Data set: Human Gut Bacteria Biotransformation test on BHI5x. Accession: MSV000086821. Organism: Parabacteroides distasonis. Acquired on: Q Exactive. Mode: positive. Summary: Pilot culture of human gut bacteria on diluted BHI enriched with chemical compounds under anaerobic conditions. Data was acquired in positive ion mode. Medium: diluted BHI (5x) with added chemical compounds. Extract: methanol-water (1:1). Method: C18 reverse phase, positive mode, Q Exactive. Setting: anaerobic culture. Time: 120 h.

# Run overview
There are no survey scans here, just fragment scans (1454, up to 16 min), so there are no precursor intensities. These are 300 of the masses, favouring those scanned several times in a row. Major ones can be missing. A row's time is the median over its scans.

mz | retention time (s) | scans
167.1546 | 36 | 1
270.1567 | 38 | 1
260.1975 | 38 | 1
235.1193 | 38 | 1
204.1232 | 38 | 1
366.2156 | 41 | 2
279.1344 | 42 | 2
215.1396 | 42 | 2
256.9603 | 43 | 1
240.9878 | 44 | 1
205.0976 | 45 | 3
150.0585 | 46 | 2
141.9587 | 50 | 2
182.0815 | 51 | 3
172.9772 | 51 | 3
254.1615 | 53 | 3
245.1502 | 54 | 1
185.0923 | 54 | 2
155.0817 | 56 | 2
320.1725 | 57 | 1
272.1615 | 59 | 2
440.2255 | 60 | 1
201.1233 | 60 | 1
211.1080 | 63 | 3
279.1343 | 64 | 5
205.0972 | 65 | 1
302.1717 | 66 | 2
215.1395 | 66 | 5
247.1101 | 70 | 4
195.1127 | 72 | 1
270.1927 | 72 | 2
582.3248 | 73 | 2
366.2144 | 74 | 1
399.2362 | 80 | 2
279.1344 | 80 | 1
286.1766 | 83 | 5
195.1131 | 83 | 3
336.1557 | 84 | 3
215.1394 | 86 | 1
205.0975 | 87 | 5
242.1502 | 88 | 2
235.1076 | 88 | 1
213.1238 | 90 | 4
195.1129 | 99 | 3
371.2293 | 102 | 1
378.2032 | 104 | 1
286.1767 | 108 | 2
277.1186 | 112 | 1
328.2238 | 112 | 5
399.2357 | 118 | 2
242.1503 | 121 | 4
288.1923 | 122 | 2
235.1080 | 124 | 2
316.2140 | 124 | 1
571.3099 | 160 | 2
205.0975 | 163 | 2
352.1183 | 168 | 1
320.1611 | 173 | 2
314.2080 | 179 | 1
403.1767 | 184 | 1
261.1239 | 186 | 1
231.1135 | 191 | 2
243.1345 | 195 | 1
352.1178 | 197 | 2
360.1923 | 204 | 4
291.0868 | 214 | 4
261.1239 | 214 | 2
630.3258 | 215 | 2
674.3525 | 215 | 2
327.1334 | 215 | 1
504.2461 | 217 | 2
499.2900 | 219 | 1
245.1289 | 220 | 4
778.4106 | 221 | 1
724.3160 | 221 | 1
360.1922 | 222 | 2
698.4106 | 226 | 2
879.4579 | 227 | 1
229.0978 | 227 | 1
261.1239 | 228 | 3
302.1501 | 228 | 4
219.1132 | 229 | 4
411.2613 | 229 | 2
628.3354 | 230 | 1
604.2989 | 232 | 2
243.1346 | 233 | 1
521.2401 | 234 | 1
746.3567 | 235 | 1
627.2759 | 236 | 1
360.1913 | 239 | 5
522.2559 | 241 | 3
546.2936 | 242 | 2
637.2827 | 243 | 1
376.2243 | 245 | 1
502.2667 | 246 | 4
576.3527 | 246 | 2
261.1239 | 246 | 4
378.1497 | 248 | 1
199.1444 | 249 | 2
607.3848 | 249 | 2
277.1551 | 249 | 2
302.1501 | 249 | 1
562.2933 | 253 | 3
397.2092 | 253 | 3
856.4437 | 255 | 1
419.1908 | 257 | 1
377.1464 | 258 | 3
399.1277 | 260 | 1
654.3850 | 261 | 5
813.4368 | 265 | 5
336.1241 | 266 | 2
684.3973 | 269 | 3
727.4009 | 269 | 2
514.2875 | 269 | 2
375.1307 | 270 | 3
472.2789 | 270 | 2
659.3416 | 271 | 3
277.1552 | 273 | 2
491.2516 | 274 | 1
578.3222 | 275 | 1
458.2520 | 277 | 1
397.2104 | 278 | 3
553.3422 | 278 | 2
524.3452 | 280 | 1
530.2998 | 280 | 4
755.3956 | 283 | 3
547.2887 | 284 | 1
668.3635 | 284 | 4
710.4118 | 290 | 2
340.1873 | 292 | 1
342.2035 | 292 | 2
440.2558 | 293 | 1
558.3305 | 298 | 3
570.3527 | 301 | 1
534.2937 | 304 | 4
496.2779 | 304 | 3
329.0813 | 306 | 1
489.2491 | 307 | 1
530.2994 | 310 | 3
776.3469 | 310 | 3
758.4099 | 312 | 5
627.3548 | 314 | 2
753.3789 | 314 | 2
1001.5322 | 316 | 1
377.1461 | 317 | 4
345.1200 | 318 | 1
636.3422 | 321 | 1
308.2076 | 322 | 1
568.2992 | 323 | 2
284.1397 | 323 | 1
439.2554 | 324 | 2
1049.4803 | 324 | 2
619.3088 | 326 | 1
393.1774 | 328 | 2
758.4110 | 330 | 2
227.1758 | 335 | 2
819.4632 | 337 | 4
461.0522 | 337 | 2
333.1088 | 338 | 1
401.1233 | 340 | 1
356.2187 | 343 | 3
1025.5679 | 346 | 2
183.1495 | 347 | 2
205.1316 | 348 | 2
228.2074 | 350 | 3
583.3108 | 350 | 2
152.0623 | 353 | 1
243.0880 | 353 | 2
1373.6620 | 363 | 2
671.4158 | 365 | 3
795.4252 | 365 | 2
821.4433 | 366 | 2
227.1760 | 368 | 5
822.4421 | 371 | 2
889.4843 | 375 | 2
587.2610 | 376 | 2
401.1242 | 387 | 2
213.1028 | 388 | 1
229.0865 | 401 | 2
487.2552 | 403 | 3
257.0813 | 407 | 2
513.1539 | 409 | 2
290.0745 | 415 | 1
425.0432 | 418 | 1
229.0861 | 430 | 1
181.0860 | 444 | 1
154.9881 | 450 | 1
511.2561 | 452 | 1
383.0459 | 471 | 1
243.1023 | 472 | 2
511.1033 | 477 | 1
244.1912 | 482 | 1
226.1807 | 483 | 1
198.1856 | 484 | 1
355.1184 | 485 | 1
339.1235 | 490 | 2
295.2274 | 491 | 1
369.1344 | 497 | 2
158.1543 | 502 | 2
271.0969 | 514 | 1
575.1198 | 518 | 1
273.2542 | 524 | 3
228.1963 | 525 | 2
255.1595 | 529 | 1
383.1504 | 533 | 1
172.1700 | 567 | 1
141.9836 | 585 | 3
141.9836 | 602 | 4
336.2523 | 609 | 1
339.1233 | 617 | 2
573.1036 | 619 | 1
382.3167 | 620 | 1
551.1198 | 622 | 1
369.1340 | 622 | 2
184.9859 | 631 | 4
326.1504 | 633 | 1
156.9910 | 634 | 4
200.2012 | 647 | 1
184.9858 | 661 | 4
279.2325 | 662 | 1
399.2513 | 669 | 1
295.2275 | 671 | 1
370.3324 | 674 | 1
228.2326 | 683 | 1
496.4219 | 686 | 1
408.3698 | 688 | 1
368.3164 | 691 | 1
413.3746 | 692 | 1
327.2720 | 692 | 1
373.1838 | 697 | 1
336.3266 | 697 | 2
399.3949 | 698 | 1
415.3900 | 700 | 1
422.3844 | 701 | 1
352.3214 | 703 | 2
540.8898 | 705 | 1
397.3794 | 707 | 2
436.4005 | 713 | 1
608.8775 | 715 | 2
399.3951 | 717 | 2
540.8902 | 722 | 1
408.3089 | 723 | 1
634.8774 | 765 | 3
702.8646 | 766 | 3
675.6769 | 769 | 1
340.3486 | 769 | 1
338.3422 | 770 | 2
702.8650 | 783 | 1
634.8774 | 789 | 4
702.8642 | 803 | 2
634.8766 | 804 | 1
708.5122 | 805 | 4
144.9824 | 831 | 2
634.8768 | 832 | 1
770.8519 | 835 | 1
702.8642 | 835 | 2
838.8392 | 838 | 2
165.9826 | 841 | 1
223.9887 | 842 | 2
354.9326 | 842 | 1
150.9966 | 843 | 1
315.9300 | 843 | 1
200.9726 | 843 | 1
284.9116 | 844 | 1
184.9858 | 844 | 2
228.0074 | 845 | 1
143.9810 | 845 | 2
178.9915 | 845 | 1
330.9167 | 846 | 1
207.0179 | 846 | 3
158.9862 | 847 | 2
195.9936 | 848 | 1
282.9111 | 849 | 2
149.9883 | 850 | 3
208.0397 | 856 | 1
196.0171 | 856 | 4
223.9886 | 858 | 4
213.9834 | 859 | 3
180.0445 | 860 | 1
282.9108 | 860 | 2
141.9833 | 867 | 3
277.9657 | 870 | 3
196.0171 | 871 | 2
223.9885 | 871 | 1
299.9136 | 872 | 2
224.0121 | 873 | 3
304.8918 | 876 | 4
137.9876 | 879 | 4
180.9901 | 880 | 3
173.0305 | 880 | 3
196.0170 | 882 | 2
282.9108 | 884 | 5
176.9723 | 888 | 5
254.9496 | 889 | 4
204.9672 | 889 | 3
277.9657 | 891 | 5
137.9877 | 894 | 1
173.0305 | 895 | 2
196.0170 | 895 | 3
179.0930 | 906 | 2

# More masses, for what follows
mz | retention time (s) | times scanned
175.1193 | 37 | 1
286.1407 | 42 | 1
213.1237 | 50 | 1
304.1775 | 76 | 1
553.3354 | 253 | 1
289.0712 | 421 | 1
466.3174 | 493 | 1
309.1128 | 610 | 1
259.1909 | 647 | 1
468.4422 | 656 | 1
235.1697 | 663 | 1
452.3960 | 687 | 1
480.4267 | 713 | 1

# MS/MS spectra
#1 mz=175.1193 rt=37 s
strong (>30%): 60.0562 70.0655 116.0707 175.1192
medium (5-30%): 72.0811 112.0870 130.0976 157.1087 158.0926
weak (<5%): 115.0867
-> Neutral formula C6H14N4O2 ([M+H]+); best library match Arginine, SMILES N=C(N)NCCCC(N)C(=O)O.
Peaks: 70.0655 = C4H8N+; 72.0811 = C4H10N+; 112.0870 = C5H10N3+; 115.0867 = C5H11N2O+; 116.0707 = C5H10NO2+ (*CCCC(N)C(=O)O); 130.0976 = C5H12N3O+; 157.1087 = C6H13N4O+; 158.0926 = C6H12N3O2+; 175.1192 = precursor

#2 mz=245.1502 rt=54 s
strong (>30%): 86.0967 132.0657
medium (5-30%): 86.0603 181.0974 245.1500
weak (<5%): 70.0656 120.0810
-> Tentatively CC(C)CC(N)C(=O)N1CC(O)CC1C(=O)O or a related isomer (C11H20N2O4, [M+H]+).
Peaks: 70.0656 = C4H8N+; 86.0603 = C4H8NO+; 86.0967 = C5H12N+; 132.0657 = C5H10NO3+; 181.0974 = C9H13N2O2+; 245.1500 = precursor

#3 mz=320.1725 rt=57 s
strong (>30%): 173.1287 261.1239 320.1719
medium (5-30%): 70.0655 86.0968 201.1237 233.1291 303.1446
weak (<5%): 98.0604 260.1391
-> Likely N=C(N)NCCCC1NC(=O)C(Cc2ccc(O)cc2)NC1=O or a close isomer (C15H21N5O3, [M+H]+).
Peaks: 70.0655 = C4H8N+; 86.0968 = C5H12N+; 98.0604 = C5H8NO+; 173.1287 = C8H17N2O2+; 201.1237 = C9H17N2O3+; 233.1291 = C13H17N2O2+; 260.1391 = C14H18N3O2+; 261.1239 = C14H17N2O3+; 320.1719 = precursor

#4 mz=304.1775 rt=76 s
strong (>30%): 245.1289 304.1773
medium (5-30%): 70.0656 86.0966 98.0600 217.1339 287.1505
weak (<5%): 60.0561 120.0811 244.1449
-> Likely N=C(N)NCCCC1NC(=O)C(Cc2ccccc2)NC1=O or a close isomer (C15H21N5O2, [M+H]+).
Peaks: 70.0656 = C4H8N+; 86.0966 = C5H12N+; 98.0600 = C5H8NO+; 120.0811 = C8H10N+; 217.1339 = C13H17N2O+; 244.1449 = C14H18N3O+; 245.1289 = C14H17N2O2+; 287.1505 = C15H19N4O2+; 304.1773 = precursor

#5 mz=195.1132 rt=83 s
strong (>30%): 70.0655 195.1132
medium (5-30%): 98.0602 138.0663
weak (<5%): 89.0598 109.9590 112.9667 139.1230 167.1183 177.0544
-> Tentatively O=C1C2CCCN2C(=O)C2CCCN12 or a related isomer (C10H14N2O2, [M+H]+).
Peaks: 70.0655 = C4H8N+; 98.0602 = C5H8NO+; 167.1183 = C9H15N2O+; 195.1132 = precursor

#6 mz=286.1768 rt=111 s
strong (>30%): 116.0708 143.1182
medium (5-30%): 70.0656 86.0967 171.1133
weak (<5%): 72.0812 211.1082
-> Tentatively Ala-Val-Pro, CC(N)C(=O)NC(C(=O)N1CCCC1C(=O)O)C(C)C or a related isomer (C13H23N3O4, [M+H]+).
Peaks: 70.0656 = C4H8N+; 86.0967 = C5H12N+; 116.0708 = C5H10NO2+; 143.1182 = C7H15N2O+; 171.1133 = C8H15N2O2+

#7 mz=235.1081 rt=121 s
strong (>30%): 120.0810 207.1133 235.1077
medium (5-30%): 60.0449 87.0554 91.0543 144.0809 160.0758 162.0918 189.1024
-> Tentatively CYCLO(-PHE-SER), O=C1NC(Cc2ccccc2)C(=O)NC1CO or a related isomer (C12H14N2O3, [M+H]+).
Peaks: 60.0449 = C2H6NO+; 87.0554 = C3H7N2O+; 91.0543 = C7H7+; 120.0810 = C8H10N+; 144.0809 = C10H10N+; 160.0758 = C10H10NO+; 162.0918 = C10H12NO+; 189.1024 = C11H13N2O+; 207.1133 = C11H15N2O2+; 235.1077 = precursor

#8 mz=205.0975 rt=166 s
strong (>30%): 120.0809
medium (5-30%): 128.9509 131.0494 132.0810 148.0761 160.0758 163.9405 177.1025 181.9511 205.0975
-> Tentatively O=C1CNC(=O)C(Cc2ccccc2)N1 or a related isomer (C11H12N2O2, [M+H]+).
Peaks: 120.0809 = C8H10N+; 131.0494 = C9H7O+; 132.0810 = C9H10N+; 148.0761 = C9H10NO+; 160.0758 = C10H10NO+; 177.1025 = C10H13N2O+; 205.0975 = precursor

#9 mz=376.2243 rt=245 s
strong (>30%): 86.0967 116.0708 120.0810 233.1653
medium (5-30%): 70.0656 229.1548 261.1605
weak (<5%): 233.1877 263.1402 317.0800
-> Tentatively Leu-Phe-Pro, CC(C)CC(N)C(=O)NC(Cc1ccccc1)C(=O)N1CCCC1C(=O)O or a related isomer (C20H29N3O4, [M+H]+).
Possible structures for C20H29N3O4 [M+H]+ (probability): Leu-Phe-Pro, CC(C)CC(N)C(=O)NC(Cc1ccccc1)C(=O)N1CCCC1C(=O)O, p=0.25; Ile-Phe-Pro, CCC(C)C(N)C(=O)NC(Cc1ccccc1)C(=O)N1CCCC1C(=O)O, p=0.09; Phe-Leu-Pro, CC(C)CC(NC(=O)C(N)Cc1ccccc1)C(=O)N1CCCC1C(=O)O, p=0.04; Phe-Ile-Pro, CCC(C)C(NC(=O)C(N)Cc1ccccc1)C(=O)N1CCCC1C(=O)O, p=0.04; none of these, p=0.58
Peaks: 70.0656 = C4H8N+; 86.0967 = C5H12N+; 116.0708 = C5H10NO2+; 120.0810 = C8H10N+; 229.1548 = C11H21N2O3+; 233.1653 = C14H21N2O+; 261.1605 = C15H21N2O2+

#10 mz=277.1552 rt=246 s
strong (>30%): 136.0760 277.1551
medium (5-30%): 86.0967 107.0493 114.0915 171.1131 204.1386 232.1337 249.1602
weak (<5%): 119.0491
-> [M+H]+ of Cyclo(Tyr-Leu) (C15H20N2O3); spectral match. CC(C)CC1NC(=O)C(Cc2ccc(O)cc2)NC1=O Regioisomers cannot be ruled out by MS2.
Peaks: 86.0967 = C5H12N+; 107.0493 = C7H7O+; 114.0915 = C6H12NO+; 119.0491 = C8H7O+; 136.0760 = C8H10NO+; 171.1131 = C8H15N2O2+; 204.1386 = C13H18NO+; 232.1337 = C14H18NO2+; 249.1602 = C14H21N2O2+; 277.1551 = precursor

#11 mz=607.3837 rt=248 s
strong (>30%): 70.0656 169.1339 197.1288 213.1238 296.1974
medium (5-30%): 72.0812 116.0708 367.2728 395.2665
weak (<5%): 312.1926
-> Tentatively CC(C)C(NC(=O)C1CCCN1)C(=O)NC(C(=O)NC(C(=O)N1CCCC1C(=O)N1CCCC1C(=O)O)C(C)C)C(C)C or a related isomer (C30H50N6O7, [M+H]+). Class: Polypeptides.
Peaks: 70.0656 = C4H8N+; 72.0812 = C4H10N+; 116.0708 = C5H10NO2+; 169.1339 = C9H17N2O+; 197.1288 = C10H17N2O2+; 213.1238 = C10H17N2O3+; 296.1974 = C15H26N3O3+; 395.2665 = C20H35N4O4+

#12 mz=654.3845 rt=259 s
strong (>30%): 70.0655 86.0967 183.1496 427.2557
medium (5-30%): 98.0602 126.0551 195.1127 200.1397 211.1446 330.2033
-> Tentatively CCC(C)C(NC(=O)C(N)CC(N)=O)C(=O)N1CCCC1C(=O)N1CCCC1C(=O)NC(CC(C)C)C(=O)NC(C(=O)O)C(C)O or a related isomer (C30H51N7O9, [M+H]+). Class: Polypeptides.
Peaks: 70.0655 = C4H8N+; 86.0967 = C5H12N+; 98.0602 = C5H8NO+; 126.0551 = C6H8NO2+; 183.1496 = C10H19N2O+; 195.1127 = C10H15N2O2+; 200.1397 = C9H18N3O2+; 211.1446 = C11H19N2O2+; 427.2557 = C20H35N4O6+

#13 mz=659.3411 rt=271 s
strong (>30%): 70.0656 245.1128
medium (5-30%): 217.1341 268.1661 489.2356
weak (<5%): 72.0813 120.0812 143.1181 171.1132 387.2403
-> Tentatively CC(NC(=O)C(N)C(C)C)C(=O)N1CCCC1C(=O)NC(Cc1ccccc1)C(=O)N1CCCC1C(=O)NC(CCC(=O)O)C(=O)O or a related isomer (C32H46N6O9, [M+H]+).
Peaks: 70.0656 = C4H8N+; 72.0813 = C4H10N+; 120.0812 = C8H10N+; 217.1341 = C13H17N2O+; 245.1128 = C10H17N2O5+; 268.1661 = C13H22N3O3+; 489.2356 = C24H33N4O7+

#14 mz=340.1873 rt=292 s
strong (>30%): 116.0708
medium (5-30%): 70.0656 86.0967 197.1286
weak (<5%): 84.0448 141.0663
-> Tentatively CCC(C)C(NC(=O)C1CCC(=O)N1)C(=O)N1CCCC1C(=O)O or a related isomer (C16H25N3O5, [M+H]+).
Peaks: 70.0656 = C4H8N+; 84.0448 = C4H6NO+; 86.0967 = C5H12N+; 116.0708 = C5H10NO2+; 197.1286 = C10H17N2O2+

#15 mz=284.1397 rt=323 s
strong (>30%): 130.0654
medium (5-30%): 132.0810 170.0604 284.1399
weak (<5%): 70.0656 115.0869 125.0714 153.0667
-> cyclo(L-Trp-L-Pro), C16H17N3O2, [M+H]+, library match (level 2). SMILES O=C1NC(Cc2c[nH]c3ccccc23)C(=O)N2CCCC12.
Peaks: 70.0656 = C4H8N+ pyrrolinium (proline/pyrrolidine immonium); 115.0869 = C5H11N2O+; 125.0714 = C6H9N2O+; 130.0654 = C9H8N+ indolylmethyl (quinolinium); 132.0810 = C9H10N+ (*Cc1c[nH]c2ccccc12); 153.0667 = C7H9N2O2+ (*C1NC(=O)C2CCCN2C1=O); 170.0604 = C11H8NO+; 284.1399 = precursor

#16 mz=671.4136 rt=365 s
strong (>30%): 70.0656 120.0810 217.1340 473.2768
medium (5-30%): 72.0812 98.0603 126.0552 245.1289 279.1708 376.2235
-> Tentatively CC(C)CC(NC(=O)C(Cc1ccccc1)NC(=O)C1CCCN1C(=O)C1CCCN1C(=O)C(NC(=O)C(N)C(C)C)C(C)C)C(=O)O or a related isomer (C35H54N6O7, [M+H]+). Class: Polypeptides.
Peaks: 70.0656 = C4H8N+; 72.0812 = C4H10N+; 98.0603 = C5H8NO+; 120.0810 = C8H10N+; 126.0552 = C6H8NO2+; 217.1340 = C13H17N2O+; 245.1289 = C14H17N2O2+; 279.1708 = C15H23N2O3+; 376.2235 = C20H30N3O4+; 473.2768 = C25H37N4O5+

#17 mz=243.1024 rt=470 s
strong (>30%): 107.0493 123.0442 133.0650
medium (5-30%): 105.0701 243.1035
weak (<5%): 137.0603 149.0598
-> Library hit: Equol; C15H14O3; [M+H]+; Oc1ccc(C2COc3cc(O)ccc3C2)cc1. Stereochemistry is not determined.
Peaks: 105.0701 = C8H9+; 107.0493 = C7H7O+ hydroxybenzyl; 123.0442 = C7H7O2+; 133.0650 = C9H9O+; 137.0603 = C8H9O2+; 149.0598 = C9H9O2+ (*C1COc2cc(O)ccc2C1); 243.1035 = precursor

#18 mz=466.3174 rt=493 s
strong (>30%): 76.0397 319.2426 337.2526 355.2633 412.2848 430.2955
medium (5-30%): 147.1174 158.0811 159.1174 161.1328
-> [M+H]+ of C26H43NO6; best candidate, uncertain: glycohyocholic acid, CC(CCC(=O)NCC(=O)O)C1CCC2C3C(O)C(O)C4CC(O)CCC4(C)C3CCC12C.
Possible structures for C26H43NO6 [M+H]+ (probability): glycohyocholic acid, CC(CCC(=O)NCC(=O)O)C1CCC2C3C(O)C(O)C4CC(O)CCC4(C)C3CCC12C, p=0.67; none of these, p=0.33
Peaks: 76.0397 = C2H6NO2+; 147.1174 = C11H15+; 158.0811 = C7H12NO3+; 159.1174 = C12H15+; 161.1328 = C12H17+; 319.2426 = C24H31+; 337.2526 = C24H33O+; 355.2633 = C24H35O2+; 412.2848 = C26H38NO3+; 430.2955 = C26H40NO4+

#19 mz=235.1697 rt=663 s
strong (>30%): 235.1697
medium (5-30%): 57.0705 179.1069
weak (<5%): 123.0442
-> Likely 3,5-Ditert-butyl-4-hydroxybenzaldehyde, CC(C)(C)c1cc(C=O)cc(C(C)(C)C)c1O (C15H22O2, [M+H]+).
Possible structures for C15H22O2 [M+H]+ (probability): 3,5-Ditert-butyl-4-hydroxybenzaldehyde, CC(C)(C)c1cc(C=O)cc(C(C)(C)C)c1O, p=0.88; 3,5-Di-tert-butylsalicylaldehyde, CC(C)(C)c1cc(C=O)c(O)c(C(C)(C)C)c1, p=0.06; none of these, p=0.06
Peaks: 57.0705 = C4H9+ (*C(C)(C)C); 123.0442 = C7H7O2+; 179.1069 = C11H15O2+ (*c1cc(C=O)cc(C(C)(C)C)c1O); 235.1697 = precursor

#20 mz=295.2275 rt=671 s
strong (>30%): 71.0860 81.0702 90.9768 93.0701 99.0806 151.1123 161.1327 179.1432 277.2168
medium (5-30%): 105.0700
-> Tentatively the lipid FA 18:3;O (C18H30O3, [M+H]+).
Peaks: 71.0860 = C5H11+; 81.0702 = C6H9+; 93.0701 = C7H9+; 99.0806 = C6H11O+; 105.0700 = C8H9+; 151.1123 = C10H15O+; 161.1327 = C12H17+; 179.1432 = C12H19O+; 277.2168 = C18H29O2+

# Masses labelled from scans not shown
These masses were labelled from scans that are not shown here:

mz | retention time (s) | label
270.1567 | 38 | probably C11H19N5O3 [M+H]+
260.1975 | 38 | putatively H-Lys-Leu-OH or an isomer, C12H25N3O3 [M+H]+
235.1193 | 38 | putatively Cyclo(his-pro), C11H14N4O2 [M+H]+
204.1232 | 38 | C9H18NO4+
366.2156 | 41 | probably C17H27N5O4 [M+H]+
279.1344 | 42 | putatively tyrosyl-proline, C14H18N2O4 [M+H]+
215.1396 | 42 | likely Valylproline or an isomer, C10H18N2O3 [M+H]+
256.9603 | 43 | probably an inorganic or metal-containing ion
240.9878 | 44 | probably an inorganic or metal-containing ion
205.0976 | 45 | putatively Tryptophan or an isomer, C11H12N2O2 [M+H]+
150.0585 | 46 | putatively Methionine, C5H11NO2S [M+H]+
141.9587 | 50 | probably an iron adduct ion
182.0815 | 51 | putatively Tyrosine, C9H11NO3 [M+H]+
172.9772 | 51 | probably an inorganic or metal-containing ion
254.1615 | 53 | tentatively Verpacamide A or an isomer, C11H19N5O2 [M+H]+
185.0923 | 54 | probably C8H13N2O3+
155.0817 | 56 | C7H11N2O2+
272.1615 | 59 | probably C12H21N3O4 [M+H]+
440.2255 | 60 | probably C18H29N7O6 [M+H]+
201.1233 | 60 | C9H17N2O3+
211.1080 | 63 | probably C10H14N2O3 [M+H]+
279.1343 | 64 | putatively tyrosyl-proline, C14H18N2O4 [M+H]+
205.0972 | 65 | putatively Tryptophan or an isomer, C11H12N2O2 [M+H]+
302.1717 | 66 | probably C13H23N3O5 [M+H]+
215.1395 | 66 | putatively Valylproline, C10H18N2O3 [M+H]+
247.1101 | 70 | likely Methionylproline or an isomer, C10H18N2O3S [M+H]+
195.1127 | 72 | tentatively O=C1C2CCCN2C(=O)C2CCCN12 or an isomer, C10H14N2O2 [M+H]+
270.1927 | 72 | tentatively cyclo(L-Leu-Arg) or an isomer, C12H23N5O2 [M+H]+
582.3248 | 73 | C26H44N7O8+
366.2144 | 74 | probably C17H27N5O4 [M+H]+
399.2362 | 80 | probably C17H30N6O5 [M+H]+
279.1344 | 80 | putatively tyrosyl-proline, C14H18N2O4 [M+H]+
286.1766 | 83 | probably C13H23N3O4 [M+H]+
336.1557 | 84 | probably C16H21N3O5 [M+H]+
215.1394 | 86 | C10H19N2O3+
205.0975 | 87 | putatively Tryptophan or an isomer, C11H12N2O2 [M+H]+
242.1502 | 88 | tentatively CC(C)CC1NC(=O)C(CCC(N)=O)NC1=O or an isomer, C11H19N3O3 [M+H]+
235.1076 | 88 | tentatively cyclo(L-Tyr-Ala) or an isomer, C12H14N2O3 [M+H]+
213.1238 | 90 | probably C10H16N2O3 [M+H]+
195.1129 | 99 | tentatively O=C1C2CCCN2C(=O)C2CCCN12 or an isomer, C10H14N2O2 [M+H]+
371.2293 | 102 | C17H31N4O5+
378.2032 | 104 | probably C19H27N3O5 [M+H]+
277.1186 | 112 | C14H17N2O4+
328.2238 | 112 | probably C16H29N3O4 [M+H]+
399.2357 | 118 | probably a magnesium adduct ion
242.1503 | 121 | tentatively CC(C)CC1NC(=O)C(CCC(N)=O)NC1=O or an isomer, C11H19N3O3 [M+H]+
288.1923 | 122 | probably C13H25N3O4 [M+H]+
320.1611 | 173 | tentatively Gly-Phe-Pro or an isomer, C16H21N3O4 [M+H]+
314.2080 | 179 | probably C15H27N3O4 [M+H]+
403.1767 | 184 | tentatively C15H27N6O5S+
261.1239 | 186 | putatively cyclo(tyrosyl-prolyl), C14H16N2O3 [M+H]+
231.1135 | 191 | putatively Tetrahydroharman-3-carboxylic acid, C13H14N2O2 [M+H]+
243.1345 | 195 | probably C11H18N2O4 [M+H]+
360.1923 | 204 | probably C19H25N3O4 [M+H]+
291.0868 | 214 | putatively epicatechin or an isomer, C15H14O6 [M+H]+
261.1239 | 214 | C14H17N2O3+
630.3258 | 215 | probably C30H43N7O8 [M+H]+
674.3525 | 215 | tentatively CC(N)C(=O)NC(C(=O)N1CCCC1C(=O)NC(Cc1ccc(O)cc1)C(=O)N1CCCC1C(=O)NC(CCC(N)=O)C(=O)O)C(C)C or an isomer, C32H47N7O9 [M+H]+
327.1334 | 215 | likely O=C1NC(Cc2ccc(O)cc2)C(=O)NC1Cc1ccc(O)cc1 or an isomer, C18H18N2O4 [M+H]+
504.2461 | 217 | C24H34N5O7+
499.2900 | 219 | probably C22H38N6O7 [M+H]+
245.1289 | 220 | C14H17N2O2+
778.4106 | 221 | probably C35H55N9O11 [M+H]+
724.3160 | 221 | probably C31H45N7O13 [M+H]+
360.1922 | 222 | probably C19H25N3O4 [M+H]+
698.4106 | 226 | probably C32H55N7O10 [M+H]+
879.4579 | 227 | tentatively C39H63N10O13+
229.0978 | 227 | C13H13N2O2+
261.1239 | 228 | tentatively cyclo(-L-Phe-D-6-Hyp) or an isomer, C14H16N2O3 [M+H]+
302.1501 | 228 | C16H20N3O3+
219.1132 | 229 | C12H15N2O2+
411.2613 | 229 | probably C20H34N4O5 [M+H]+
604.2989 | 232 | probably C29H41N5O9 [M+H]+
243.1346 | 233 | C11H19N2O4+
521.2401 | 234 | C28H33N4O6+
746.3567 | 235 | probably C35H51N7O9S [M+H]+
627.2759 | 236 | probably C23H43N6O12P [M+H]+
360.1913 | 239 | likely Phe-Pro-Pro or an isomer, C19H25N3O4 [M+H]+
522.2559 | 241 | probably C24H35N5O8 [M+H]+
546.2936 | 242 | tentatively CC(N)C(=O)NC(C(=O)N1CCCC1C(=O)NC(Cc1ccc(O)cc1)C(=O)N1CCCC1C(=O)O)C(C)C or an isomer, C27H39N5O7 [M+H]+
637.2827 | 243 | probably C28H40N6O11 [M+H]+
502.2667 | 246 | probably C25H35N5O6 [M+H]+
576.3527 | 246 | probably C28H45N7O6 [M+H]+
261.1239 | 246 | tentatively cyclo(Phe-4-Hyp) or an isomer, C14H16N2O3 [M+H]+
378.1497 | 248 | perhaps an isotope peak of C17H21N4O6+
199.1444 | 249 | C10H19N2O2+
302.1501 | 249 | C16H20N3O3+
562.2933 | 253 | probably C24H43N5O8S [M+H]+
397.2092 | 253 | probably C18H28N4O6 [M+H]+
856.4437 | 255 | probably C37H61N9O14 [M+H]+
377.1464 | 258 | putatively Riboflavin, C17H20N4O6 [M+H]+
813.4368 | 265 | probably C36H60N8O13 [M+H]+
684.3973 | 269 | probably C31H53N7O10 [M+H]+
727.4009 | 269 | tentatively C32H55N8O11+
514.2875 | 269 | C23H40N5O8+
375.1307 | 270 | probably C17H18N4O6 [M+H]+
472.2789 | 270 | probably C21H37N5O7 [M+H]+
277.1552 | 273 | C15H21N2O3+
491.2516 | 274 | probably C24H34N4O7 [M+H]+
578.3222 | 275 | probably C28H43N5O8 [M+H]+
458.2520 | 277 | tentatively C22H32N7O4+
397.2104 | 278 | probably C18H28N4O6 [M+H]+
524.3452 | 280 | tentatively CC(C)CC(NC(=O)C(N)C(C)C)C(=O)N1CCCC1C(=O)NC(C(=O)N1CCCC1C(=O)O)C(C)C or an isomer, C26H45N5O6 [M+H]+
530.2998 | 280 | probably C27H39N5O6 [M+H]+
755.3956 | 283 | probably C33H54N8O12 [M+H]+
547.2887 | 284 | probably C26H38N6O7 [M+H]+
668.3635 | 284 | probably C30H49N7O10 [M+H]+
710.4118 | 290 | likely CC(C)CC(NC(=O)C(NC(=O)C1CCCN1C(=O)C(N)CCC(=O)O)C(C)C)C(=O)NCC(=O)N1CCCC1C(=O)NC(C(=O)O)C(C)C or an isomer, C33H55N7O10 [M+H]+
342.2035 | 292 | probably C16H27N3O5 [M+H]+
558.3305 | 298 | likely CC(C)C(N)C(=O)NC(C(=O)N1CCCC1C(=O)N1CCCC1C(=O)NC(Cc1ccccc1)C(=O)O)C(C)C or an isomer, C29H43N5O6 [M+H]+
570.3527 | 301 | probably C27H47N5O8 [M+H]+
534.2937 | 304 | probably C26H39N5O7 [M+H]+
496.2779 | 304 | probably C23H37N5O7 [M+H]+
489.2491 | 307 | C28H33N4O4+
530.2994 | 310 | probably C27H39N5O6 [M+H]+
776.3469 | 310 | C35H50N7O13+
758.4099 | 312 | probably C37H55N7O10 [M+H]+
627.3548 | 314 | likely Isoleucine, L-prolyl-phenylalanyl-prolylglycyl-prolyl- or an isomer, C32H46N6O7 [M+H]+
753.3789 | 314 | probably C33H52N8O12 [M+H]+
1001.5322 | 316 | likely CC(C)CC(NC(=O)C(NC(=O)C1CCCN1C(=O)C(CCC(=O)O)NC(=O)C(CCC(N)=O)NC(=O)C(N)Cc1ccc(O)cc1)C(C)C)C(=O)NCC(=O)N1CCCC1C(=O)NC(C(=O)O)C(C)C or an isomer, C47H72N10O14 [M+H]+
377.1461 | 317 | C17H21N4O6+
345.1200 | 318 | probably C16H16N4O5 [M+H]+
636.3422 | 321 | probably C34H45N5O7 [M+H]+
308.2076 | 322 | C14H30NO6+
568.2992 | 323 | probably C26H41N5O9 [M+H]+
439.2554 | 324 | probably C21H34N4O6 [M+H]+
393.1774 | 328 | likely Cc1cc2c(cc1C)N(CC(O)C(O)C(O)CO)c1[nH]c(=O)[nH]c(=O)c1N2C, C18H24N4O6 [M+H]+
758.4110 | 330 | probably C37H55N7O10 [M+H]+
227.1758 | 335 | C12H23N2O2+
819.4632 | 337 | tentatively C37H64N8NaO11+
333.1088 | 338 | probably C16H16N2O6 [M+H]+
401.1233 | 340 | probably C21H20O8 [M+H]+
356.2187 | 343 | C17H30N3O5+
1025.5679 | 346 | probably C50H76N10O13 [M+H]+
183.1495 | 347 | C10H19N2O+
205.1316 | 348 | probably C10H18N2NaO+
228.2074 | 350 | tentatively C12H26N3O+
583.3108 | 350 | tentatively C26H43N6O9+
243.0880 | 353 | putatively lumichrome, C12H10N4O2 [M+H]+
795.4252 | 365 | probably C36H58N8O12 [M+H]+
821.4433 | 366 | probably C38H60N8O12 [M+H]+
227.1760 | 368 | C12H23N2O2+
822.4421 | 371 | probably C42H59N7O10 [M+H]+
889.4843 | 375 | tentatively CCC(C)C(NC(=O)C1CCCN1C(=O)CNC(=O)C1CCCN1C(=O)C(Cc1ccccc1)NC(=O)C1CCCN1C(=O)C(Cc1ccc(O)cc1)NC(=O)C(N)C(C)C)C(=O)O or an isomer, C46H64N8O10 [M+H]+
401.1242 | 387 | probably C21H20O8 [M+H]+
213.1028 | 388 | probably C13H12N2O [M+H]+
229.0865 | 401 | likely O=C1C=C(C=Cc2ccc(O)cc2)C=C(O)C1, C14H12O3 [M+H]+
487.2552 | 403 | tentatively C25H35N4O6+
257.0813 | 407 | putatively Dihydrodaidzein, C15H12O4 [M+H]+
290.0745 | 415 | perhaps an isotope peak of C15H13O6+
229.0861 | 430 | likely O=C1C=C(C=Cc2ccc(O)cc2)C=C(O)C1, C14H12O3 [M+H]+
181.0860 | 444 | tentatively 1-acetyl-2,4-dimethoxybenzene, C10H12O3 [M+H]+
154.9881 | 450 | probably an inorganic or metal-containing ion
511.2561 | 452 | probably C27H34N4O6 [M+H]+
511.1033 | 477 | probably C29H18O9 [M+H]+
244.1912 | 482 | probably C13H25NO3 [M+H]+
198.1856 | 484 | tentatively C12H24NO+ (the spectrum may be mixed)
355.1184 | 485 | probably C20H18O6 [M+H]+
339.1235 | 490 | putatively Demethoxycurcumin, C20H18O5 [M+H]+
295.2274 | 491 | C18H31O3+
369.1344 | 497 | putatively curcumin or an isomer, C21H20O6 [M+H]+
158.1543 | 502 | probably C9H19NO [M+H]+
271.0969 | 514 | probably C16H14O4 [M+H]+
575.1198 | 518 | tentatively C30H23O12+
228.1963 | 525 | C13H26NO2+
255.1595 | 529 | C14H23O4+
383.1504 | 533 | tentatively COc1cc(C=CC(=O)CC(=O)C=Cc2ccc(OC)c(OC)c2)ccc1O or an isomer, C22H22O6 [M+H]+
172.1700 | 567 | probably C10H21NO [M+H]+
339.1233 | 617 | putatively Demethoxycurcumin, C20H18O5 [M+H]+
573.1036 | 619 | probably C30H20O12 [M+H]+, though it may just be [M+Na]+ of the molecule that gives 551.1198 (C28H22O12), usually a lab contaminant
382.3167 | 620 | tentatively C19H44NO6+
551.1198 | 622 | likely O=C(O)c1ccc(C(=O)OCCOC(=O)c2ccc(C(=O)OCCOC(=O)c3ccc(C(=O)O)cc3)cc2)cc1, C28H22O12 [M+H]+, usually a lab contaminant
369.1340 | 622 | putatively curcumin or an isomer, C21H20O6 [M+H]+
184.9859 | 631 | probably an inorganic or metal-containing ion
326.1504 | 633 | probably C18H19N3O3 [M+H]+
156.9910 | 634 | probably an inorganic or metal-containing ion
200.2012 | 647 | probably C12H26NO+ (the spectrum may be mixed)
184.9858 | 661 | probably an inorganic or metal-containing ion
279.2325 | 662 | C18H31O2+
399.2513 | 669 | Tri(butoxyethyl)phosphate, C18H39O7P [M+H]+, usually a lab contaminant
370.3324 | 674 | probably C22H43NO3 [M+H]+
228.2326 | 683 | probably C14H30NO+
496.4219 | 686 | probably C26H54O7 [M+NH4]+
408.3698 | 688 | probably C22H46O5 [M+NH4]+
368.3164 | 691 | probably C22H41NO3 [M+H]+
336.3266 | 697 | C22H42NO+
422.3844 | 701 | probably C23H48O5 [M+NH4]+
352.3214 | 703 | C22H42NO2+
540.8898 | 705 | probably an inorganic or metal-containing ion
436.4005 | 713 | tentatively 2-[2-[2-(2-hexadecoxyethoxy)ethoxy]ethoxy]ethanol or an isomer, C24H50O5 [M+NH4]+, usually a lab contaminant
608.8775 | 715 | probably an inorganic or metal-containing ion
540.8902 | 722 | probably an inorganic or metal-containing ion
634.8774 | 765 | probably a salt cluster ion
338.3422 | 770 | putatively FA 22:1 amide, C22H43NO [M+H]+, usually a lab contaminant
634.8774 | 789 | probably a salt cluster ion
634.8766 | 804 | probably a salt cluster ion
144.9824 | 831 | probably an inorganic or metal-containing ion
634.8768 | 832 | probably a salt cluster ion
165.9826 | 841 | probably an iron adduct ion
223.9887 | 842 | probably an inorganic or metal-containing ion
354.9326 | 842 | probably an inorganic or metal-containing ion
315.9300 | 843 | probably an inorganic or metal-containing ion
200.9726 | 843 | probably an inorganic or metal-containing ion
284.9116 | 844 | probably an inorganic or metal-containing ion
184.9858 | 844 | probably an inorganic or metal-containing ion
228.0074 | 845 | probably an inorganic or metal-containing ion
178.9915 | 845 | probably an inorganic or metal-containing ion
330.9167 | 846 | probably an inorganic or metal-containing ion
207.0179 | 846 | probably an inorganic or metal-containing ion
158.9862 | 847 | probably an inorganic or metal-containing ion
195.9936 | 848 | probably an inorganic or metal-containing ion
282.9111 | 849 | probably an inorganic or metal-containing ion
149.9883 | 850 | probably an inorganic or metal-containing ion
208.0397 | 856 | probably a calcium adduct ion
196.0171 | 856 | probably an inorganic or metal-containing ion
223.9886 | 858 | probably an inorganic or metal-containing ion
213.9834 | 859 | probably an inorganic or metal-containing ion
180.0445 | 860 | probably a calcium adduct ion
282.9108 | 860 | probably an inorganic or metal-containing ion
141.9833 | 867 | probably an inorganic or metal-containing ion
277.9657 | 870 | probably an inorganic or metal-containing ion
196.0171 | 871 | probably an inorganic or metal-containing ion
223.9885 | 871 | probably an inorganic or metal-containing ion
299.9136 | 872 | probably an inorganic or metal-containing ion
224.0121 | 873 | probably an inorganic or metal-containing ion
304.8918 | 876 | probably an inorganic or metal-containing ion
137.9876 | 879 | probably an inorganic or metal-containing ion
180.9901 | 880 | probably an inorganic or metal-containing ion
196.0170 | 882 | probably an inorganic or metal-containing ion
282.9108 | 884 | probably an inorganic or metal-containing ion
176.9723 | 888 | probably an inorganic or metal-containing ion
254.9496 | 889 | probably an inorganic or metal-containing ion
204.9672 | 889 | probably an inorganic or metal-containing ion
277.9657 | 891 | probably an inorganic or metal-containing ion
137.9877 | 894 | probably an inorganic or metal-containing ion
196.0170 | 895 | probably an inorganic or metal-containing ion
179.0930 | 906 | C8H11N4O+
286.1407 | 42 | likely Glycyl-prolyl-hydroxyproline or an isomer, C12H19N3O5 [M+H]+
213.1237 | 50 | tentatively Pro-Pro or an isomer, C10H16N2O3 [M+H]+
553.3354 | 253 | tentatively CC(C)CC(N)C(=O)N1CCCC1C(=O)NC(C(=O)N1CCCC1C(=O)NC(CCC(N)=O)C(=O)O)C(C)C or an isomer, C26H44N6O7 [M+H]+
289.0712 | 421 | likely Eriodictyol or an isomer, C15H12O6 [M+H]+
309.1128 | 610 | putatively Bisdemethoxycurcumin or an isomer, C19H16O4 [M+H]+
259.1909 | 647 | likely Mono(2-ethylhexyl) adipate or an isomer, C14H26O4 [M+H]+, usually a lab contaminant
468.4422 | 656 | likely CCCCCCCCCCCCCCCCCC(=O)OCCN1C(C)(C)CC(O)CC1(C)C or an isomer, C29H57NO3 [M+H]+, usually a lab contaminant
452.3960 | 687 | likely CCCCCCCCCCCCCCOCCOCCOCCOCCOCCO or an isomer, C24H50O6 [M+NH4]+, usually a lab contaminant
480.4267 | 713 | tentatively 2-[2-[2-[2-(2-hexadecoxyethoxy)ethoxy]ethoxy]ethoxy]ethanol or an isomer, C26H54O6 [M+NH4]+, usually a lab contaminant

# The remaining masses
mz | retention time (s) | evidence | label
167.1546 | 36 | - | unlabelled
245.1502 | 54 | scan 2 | tentatively CC(C)CC(N)C(=O)N1CC(O)CC1C(=O)O or an isomer, C11H20N2O4 [M+H]+
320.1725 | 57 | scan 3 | likely N=C(N)NCCCC1NC(=O)C(Cc2ccc(O)cc2)NC1=O or an isomer, C15H21N5O3 [M+H]+
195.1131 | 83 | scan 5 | tentatively O=C1C2CCCN2C(=O)C2CCCN12 or an isomer, C10H14N2O2 [M+H]+
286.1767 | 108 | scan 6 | tentatively Ala-Val-Pro or an isomer, C13H23N3O4 [M+H]+
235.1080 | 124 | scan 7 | tentatively CYCLO(-PHE-SER) or an isomer, C12H14N2O3 [M+H]+
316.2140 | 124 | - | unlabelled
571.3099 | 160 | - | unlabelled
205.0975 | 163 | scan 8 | tentatively O=C1CNC(=O)C(Cc2ccccc2)N1 or an isomer, C11H12N2O2 [M+H]+
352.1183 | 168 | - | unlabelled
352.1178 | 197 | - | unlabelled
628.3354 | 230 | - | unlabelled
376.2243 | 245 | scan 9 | tentatively Leu-Phe-Pro or an isomer, C20H29N3O4 [M+H]+
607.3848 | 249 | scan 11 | tentatively CC(C)C(NC(=O)C1CCCN1)C(=O)NC(C(=O)NC(C(=O)N1CCCC1C(=O)N1CCCC1C(=O)O)C(C)C)C(C)C or an isomer, C30H50N6O7 [M+H]+
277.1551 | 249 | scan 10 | putatively Cyclo(Tyr-Leu) or an isomer, C15H20N2O3 [M+H]+
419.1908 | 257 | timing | probably [M+Na]+ of the molecule that gives 397.2092 (C18H28N4O6)
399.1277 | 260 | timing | probably [M+Na]+ of the molecule that gives 377.1464 (putatively Riboflavin)
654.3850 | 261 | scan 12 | tentatively CCC(C)C(NC(=O)C(N)CC(N)=O)C(=O)N1CCCC1C(=O)N1CCCC1C(=O)NC(CC(C)C)C(=O)NC(C(=O)O)C(C)O or an isomer, C30H51N7O9 [M+H]+
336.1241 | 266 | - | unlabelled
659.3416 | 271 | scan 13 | tentatively CC(NC(=O)C(N)C(C)C)C(=O)N1CCCC1C(=O)NC(Cc1ccccc1)C(=O)N1CCCC1C(=O)NC(CCC(=O)O)C(=O)O or an isomer, C32H46N6O9 [M+H]+
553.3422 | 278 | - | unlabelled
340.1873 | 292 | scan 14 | tentatively CCC(C)C(NC(=O)C1CCC(=O)N1)C(=O)N1CCCC1C(=O)O or an isomer, C16H25N3O5 [M+H]+
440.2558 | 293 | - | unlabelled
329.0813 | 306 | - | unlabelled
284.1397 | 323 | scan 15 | putatively cyclo(L-Trp-L-Pro), C16H17N3O2 [M+H]+
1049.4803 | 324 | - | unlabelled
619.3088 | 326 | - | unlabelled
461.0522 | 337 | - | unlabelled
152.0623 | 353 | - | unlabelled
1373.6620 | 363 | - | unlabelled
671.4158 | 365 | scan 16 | tentatively CC(C)CC(NC(=O)C(Cc1ccccc1)NC(=O)C1CCCN1C(=O)C1CCCN1C(=O)C(NC(=O)C(N)C(C)C)C(C)C)C(=O)O or an isomer, C35H54N6O7 [M+H]+
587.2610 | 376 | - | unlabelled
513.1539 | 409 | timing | probably [2M+H]+ of the molecule that gives 257.0813 (putatively Dihydrodaidzein)
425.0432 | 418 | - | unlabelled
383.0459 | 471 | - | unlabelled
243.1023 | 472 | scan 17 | putatively Equol, C15H14O3 [M+H]+
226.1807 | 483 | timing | probably [M+H-H2O]+ of the molecule that gives 244.1912 (C13H25NO3)
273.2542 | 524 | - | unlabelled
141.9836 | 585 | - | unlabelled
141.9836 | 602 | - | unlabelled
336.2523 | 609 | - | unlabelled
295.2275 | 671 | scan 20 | tentatively FA 18:3;O, C18H30O3 [M+H]+
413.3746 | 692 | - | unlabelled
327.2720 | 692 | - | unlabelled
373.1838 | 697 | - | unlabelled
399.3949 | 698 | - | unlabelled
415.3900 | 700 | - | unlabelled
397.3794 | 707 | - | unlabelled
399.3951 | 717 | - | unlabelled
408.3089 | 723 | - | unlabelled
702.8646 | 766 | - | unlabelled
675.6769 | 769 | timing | probably [2M+H]+ of the molecule that gives 338.3422 (putatively FA 22:1 amide), usually a lab contaminant
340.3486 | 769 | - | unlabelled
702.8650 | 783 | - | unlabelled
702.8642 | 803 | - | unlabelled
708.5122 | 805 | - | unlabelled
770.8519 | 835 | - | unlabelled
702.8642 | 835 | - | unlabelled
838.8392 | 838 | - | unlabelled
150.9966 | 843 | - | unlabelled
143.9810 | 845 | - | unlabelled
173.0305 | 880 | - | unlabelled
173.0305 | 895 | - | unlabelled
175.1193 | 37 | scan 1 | putatively Arginine, C6H14N4O2 [M+H]+
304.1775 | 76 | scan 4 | likely N=C(N)NCCCC1NC(=O)C(Cc2ccccc2)NC1=O or an isomer, C15H21N5O2 [M+H]+
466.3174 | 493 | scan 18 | tentatively glycohyocholic acid, C26H43NO6 [M+H]+
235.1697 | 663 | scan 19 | likely 3,5-Ditert-butyl-4-hydroxybenzaldehyde, C15H22O2 [M+H]+, usually a lab contaminant

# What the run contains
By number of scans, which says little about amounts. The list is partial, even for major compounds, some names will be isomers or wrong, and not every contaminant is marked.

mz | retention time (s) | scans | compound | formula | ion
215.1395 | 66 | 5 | putatively Valylproline | C10H18N2O3 | [M+H]+
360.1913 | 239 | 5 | likely Phe-Pro-Pro or an isomer | C19H25N3O4 | [M+H]+
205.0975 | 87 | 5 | putatively Tryptophan or an isomer | C11H12N2O2 | [M+H]+
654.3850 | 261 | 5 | tentatively CCC(C)C(NC(=O)C(N)CC(N)=O)C(=O)N1CCCC1C(=O)N1CCCC1C(=O)NC(CC(C)C)C(=O)NC(C(=O)O)C(C)O or an isomer | C30H51N7O9 | [M+H]+
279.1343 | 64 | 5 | putatively tyrosyl-proline | C14H18N2O4 | [M+H]+
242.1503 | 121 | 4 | tentatively CC(C)CC1NC(=O)C(CCC(N)=O)NC1=O or an isomer | C11H19N3O3 | [M+H]+
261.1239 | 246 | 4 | tentatively cyclo(Phe-4-Hyp) or an isomer | C14H16N2O3 | [M+H]+
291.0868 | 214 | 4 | putatively epicatechin or an isomer | C15H14O6 | [M+H]+
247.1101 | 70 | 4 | likely Methionylproline or an isomer | C10H18N2O3S | [M+H]+
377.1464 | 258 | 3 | putatively Riboflavin | C17H20N4O6 | [M+H]+
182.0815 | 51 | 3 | putatively Tyrosine | C9H11NO3 | [M+H]+
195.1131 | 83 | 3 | tentatively O=C1C2CCCN2C(=O)C2CCCN12 or an isomer | C10H14N2O2 | [M+H]+
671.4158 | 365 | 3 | tentatively CC(C)CC(NC(=O)C(Cc1ccccc1)NC(=O)C1CCCN1C(=O)C1CCCN1C(=O)C(NC(=O)C(N)C(C)C)C(C)C)C(=O)O or an isomer | C35H54N6O7 | [M+H]+
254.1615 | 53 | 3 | tentatively Verpacamide A or an isomer | C11H19N5O2 | [M+H]+
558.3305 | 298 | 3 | likely CC(C)C(N)C(=O)NC(C(=O)N1CCCC1C(=O)N1CCCC1C(=O)NC(Cc1ccccc1)C(=O)O)C(C)C or an isomer | C29H43N5O6 | [M+H]+
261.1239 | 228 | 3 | tentatively cyclo(-L-Phe-D-6-Hyp) or an isomer | C14H16N2O3 | [M+H]+
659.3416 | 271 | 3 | tentatively CC(NC(=O)C(N)C(C)C)C(=O)N1CCCC1C(=O)NC(Cc1ccccc1)C(=O)N1CCCC1C(=O)NC(CCC(=O)O)C(=O)O or an isomer | C32H46N6O9 | [M+H]+
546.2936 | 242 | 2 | tentatively CC(N)C(=O)NC(C(=O)N1CCCC1C(=O)NC(Cc1ccc(O)cc1)C(=O)N1CCCC1C(=O)O)C(C)C or an isomer | C27H39N5O7 | [M+H]+
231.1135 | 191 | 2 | putatively Tetrahydroharman-3-carboxylic acid | C13H14N2O2 | [M+H]+
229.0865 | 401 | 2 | likely O=C1C=C(C=Cc2ccc(O)cc2)C=C(O)C1 | C14H12O3 | [M+H]+
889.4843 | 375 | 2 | tentatively CCC(C)C(NC(=O)C1CCCN1C(=O)CNC(=O)C1CCCN1C(=O)C(Cc1ccccc1)NC(=O)C1CCCN1C(=O)C(Cc1ccc(O)cc1)NC(=O)C(N)C(C)C)C(=O)O or an isomer | C46H64N8O10 | [M+H]+
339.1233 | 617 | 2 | putatively Demethoxycurcumin | C20H18O5 | [M+H]+
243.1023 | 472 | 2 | putatively Equol | C15H14O3 | [M+H]+
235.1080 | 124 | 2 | tentatively CYCLO(-PHE-SER) or an isomer | C12H14N2O3 | [M+H]+
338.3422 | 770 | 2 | putatively FA 22:1 amide, usually a lab contaminant | C22H43NO | [M+H]+
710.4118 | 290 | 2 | likely CC(C)CC(NC(=O)C(NC(=O)C1CCCN1C(=O)C(N)CCC(=O)O)C(C)C)C(=O)NCC(=O)N1CCCC1C(=O)NC(C(=O)O)C(C)C or an isomer | C33H55N7O10 | [M+H]+
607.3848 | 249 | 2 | tentatively CC(C)C(NC(=O)C1CCCN1)C(=O)NC(C(=O)NC(C(=O)N1CCCC1C(=O)N1CCCC1C(=O)O)C(C)C)C(C)C or an isomer | C30H50N6O7 | [M+H]+
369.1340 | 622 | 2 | putatively curcumin or an isomer | C21H20O6 | [M+H]+
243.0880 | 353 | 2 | putatively lumichrome | C12H10N4O2 | [M+H]+
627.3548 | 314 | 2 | likely Isoleucine, L-prolyl-phenylalanyl-prolylglycyl-prolyl- or an isomer | C32H46N6O7 | [M+H]+
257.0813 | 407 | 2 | putatively Dihydrodaidzein | C15H12O4 | [M+H]+
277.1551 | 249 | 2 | putatively Cyclo(Tyr-Leu) or an isomer | C15H20N2O3 | [M+H]+
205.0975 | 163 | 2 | tentatively O=C1CNC(=O)C(Cc2ccccc2)N1 or an isomer | C11H12N2O2 | [M+H]+
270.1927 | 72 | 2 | tentatively cyclo(L-Leu-Arg) or an isomer | C12H23N5O2 | [M+H]+
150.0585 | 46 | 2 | putatively Methionine | C5H11NO2S | [M+H]+
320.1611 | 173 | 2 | tentatively Gly-Phe-Pro or an isomer | C16H21N3O4 | [M+H]+
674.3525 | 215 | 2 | tentatively CC(N)C(=O)NC(C(=O)N1CCCC1C(=O)NC(Cc1ccc(O)cc1)C(=O)N1CCCC1C(=O)NC(CCC(N)=O)C(=O)O)C(C)C or an isomer | C32H47N7O9 | [M+H]+
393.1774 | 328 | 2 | likely Cc1cc2c(cc1C)N(CC(O)C(O)C(O)CO)c1[nH]c(=O)[nH]c(=O)c1N2C | C18H24N4O6 | [M+H]+
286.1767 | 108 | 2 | tentatively Ala-Val-Pro or an isomer | C13H23N3O4 | [M+H]+
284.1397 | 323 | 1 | putatively cyclo(L-Trp-L-Pro) | C16H17N3O2 | [M+H]+
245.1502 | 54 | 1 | tentatively CC(C)CC(N)C(=O)N1CC(O)CC1C(=O)O or an isomer | C11H20N2O4 | [M+H]+
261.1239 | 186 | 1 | putatively cyclo(tyrosyl-prolyl) | C14H16N2O3 | [M+H]+
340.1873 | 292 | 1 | tentatively CCC(C)C(NC(=O)C1CCC(=O)N1)C(=O)N1CCCC1C(=O)O or an isomer | C16H25N3O5 | [M+H]+
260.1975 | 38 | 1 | putatively H-Lys-Leu-OH or an isomer | C12H25N3O3 | [M+H]+
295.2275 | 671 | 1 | tentatively FA 18:3;O | C18H30O3 | [M+H]+
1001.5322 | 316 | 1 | likely CC(C)CC(NC(=O)C(NC(=O)C1CCCN1C(=O)C(CCC(=O)O)NC(=O)C(CCC(N)=O)NC(=O)C(N)Cc1ccc(O)cc1)C(C)C)C(=O)NCC(=O)N1CCCC1C(=O)NC(C(=O)O)C(C)C or an isomer | C47H72N10O14 | [M+H]+
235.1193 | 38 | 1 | putatively Cyclo(his-pro) | C11H14N4O2 | [M+H]+
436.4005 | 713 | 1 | tentatively 2-[2-[2-(2-hexadecoxyethoxy)ethoxy]ethoxy]ethanol or an isomer, usually a lab contaminant | C24H50O5 | [M+NH4]+
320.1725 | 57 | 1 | likely N=C(N)NCCCC1NC(=O)C(Cc2ccc(O)cc2)NC1=O or an isomer | C15H21N5O3 | [M+H]+
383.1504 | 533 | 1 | tentatively COc1cc(C=CC(=O)CC(=O)C=Cc2ccc(OC)c(OC)c2)ccc1O or an isomer | C22H22O6 | [M+H]+
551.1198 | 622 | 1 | likely O=C(O)c1ccc(C(=O)OCCOC(=O)c2ccc(C(=O)OCCOC(=O)c3ccc(C(=O)O)cc3)cc2)cc1, usually a lab contaminant | C28H22O12 | [M+H]+
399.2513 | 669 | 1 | Tri(butoxyethyl)phosphate, usually a lab contaminant | C18H39O7P | [M+H]+
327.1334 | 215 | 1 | likely O=C1NC(Cc2ccc(O)cc2)C(=O)NC1Cc1ccc(O)cc1 or an isomer | C18H18N2O4 | [M+H]+
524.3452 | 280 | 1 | tentatively CC(C)CC(NC(=O)C(N)C(C)C)C(=O)N1CCCC1C(=O)NC(C(=O)N1CCCC1C(=O)O)C(C)C or an isomer | C26H45N5O6 | [M+H]+
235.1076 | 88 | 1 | tentatively cyclo(L-Tyr-Ala) or an isomer | C12H14N2O3 | [M+H]+
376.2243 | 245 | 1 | tentatively Leu-Phe-Pro or an isomer | C20H29N3O4 | [M+H]+
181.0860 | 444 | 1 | tentatively 1-acetyl-2,4-dimethoxybenzene | C10H12O3 | [M+H]+
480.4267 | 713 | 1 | tentatively 2-[2-[2-[2-(2-hexadecoxyethoxy)ethoxy]ethoxy]ethoxy]ethanol or an isomer, usually a lab contaminant | C26H54O6 | [M+NH4]+
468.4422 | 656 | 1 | likely CCCCCCCCCCCCCCCCCC(=O)OCCN1C(C)(C)CC(O)CC1(C)C or an isomer, usually a lab contaminant | C29H57NO3 | [M+H]+
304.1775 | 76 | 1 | likely N=C(N)NCCCC1NC(=O)C(Cc2ccccc2)NC1=O or an isomer | C15H21N5O2 | [M+H]+
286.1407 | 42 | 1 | likely Glycyl-prolyl-hydroxyproline or an isomer | C12H19N3O5 | [M+H]+
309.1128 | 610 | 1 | putatively Bisdemethoxycurcumin or an isomer | C19H16O4 | [M+H]+
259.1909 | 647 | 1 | likely Mono(2-ethylhexyl) adipate or an isomer, usually a lab contaminant | C14H26O4 | [M+H]+
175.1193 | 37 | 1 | putatively Arginine | C6H14N4O2 | [M+H]+
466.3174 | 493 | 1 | tentatively glycohyocholic acid | C26H43NO6 | [M+H]+
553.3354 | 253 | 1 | tentatively CC(C)CC(N)C(=O)N1CCCC1C(=O)NC(C(=O)N1CCCC1C(=O)NC(CCC(N)=O)C(=O)O)C(C)C or an isomer | C26H44N6O7 | [M+H]+
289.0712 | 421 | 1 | likely Eriodictyol or an isomer | C15H12O6 | [M+H]+
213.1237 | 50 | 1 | tentatively Pro-Pro or an isomer | C10H16N2O3 | [M+H]+
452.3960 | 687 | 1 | likely CCCCCCCCCCCCCCOCCOCCOCCOCCOCCO or an isomer, usually a lab contaminant | C24H50O6 | [M+NH4]+
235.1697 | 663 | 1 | likely 3,5-Ditert-butyl-4-hydroxybenzaldehyde, usually a lab contaminant | C15H22O2 | [M+H]+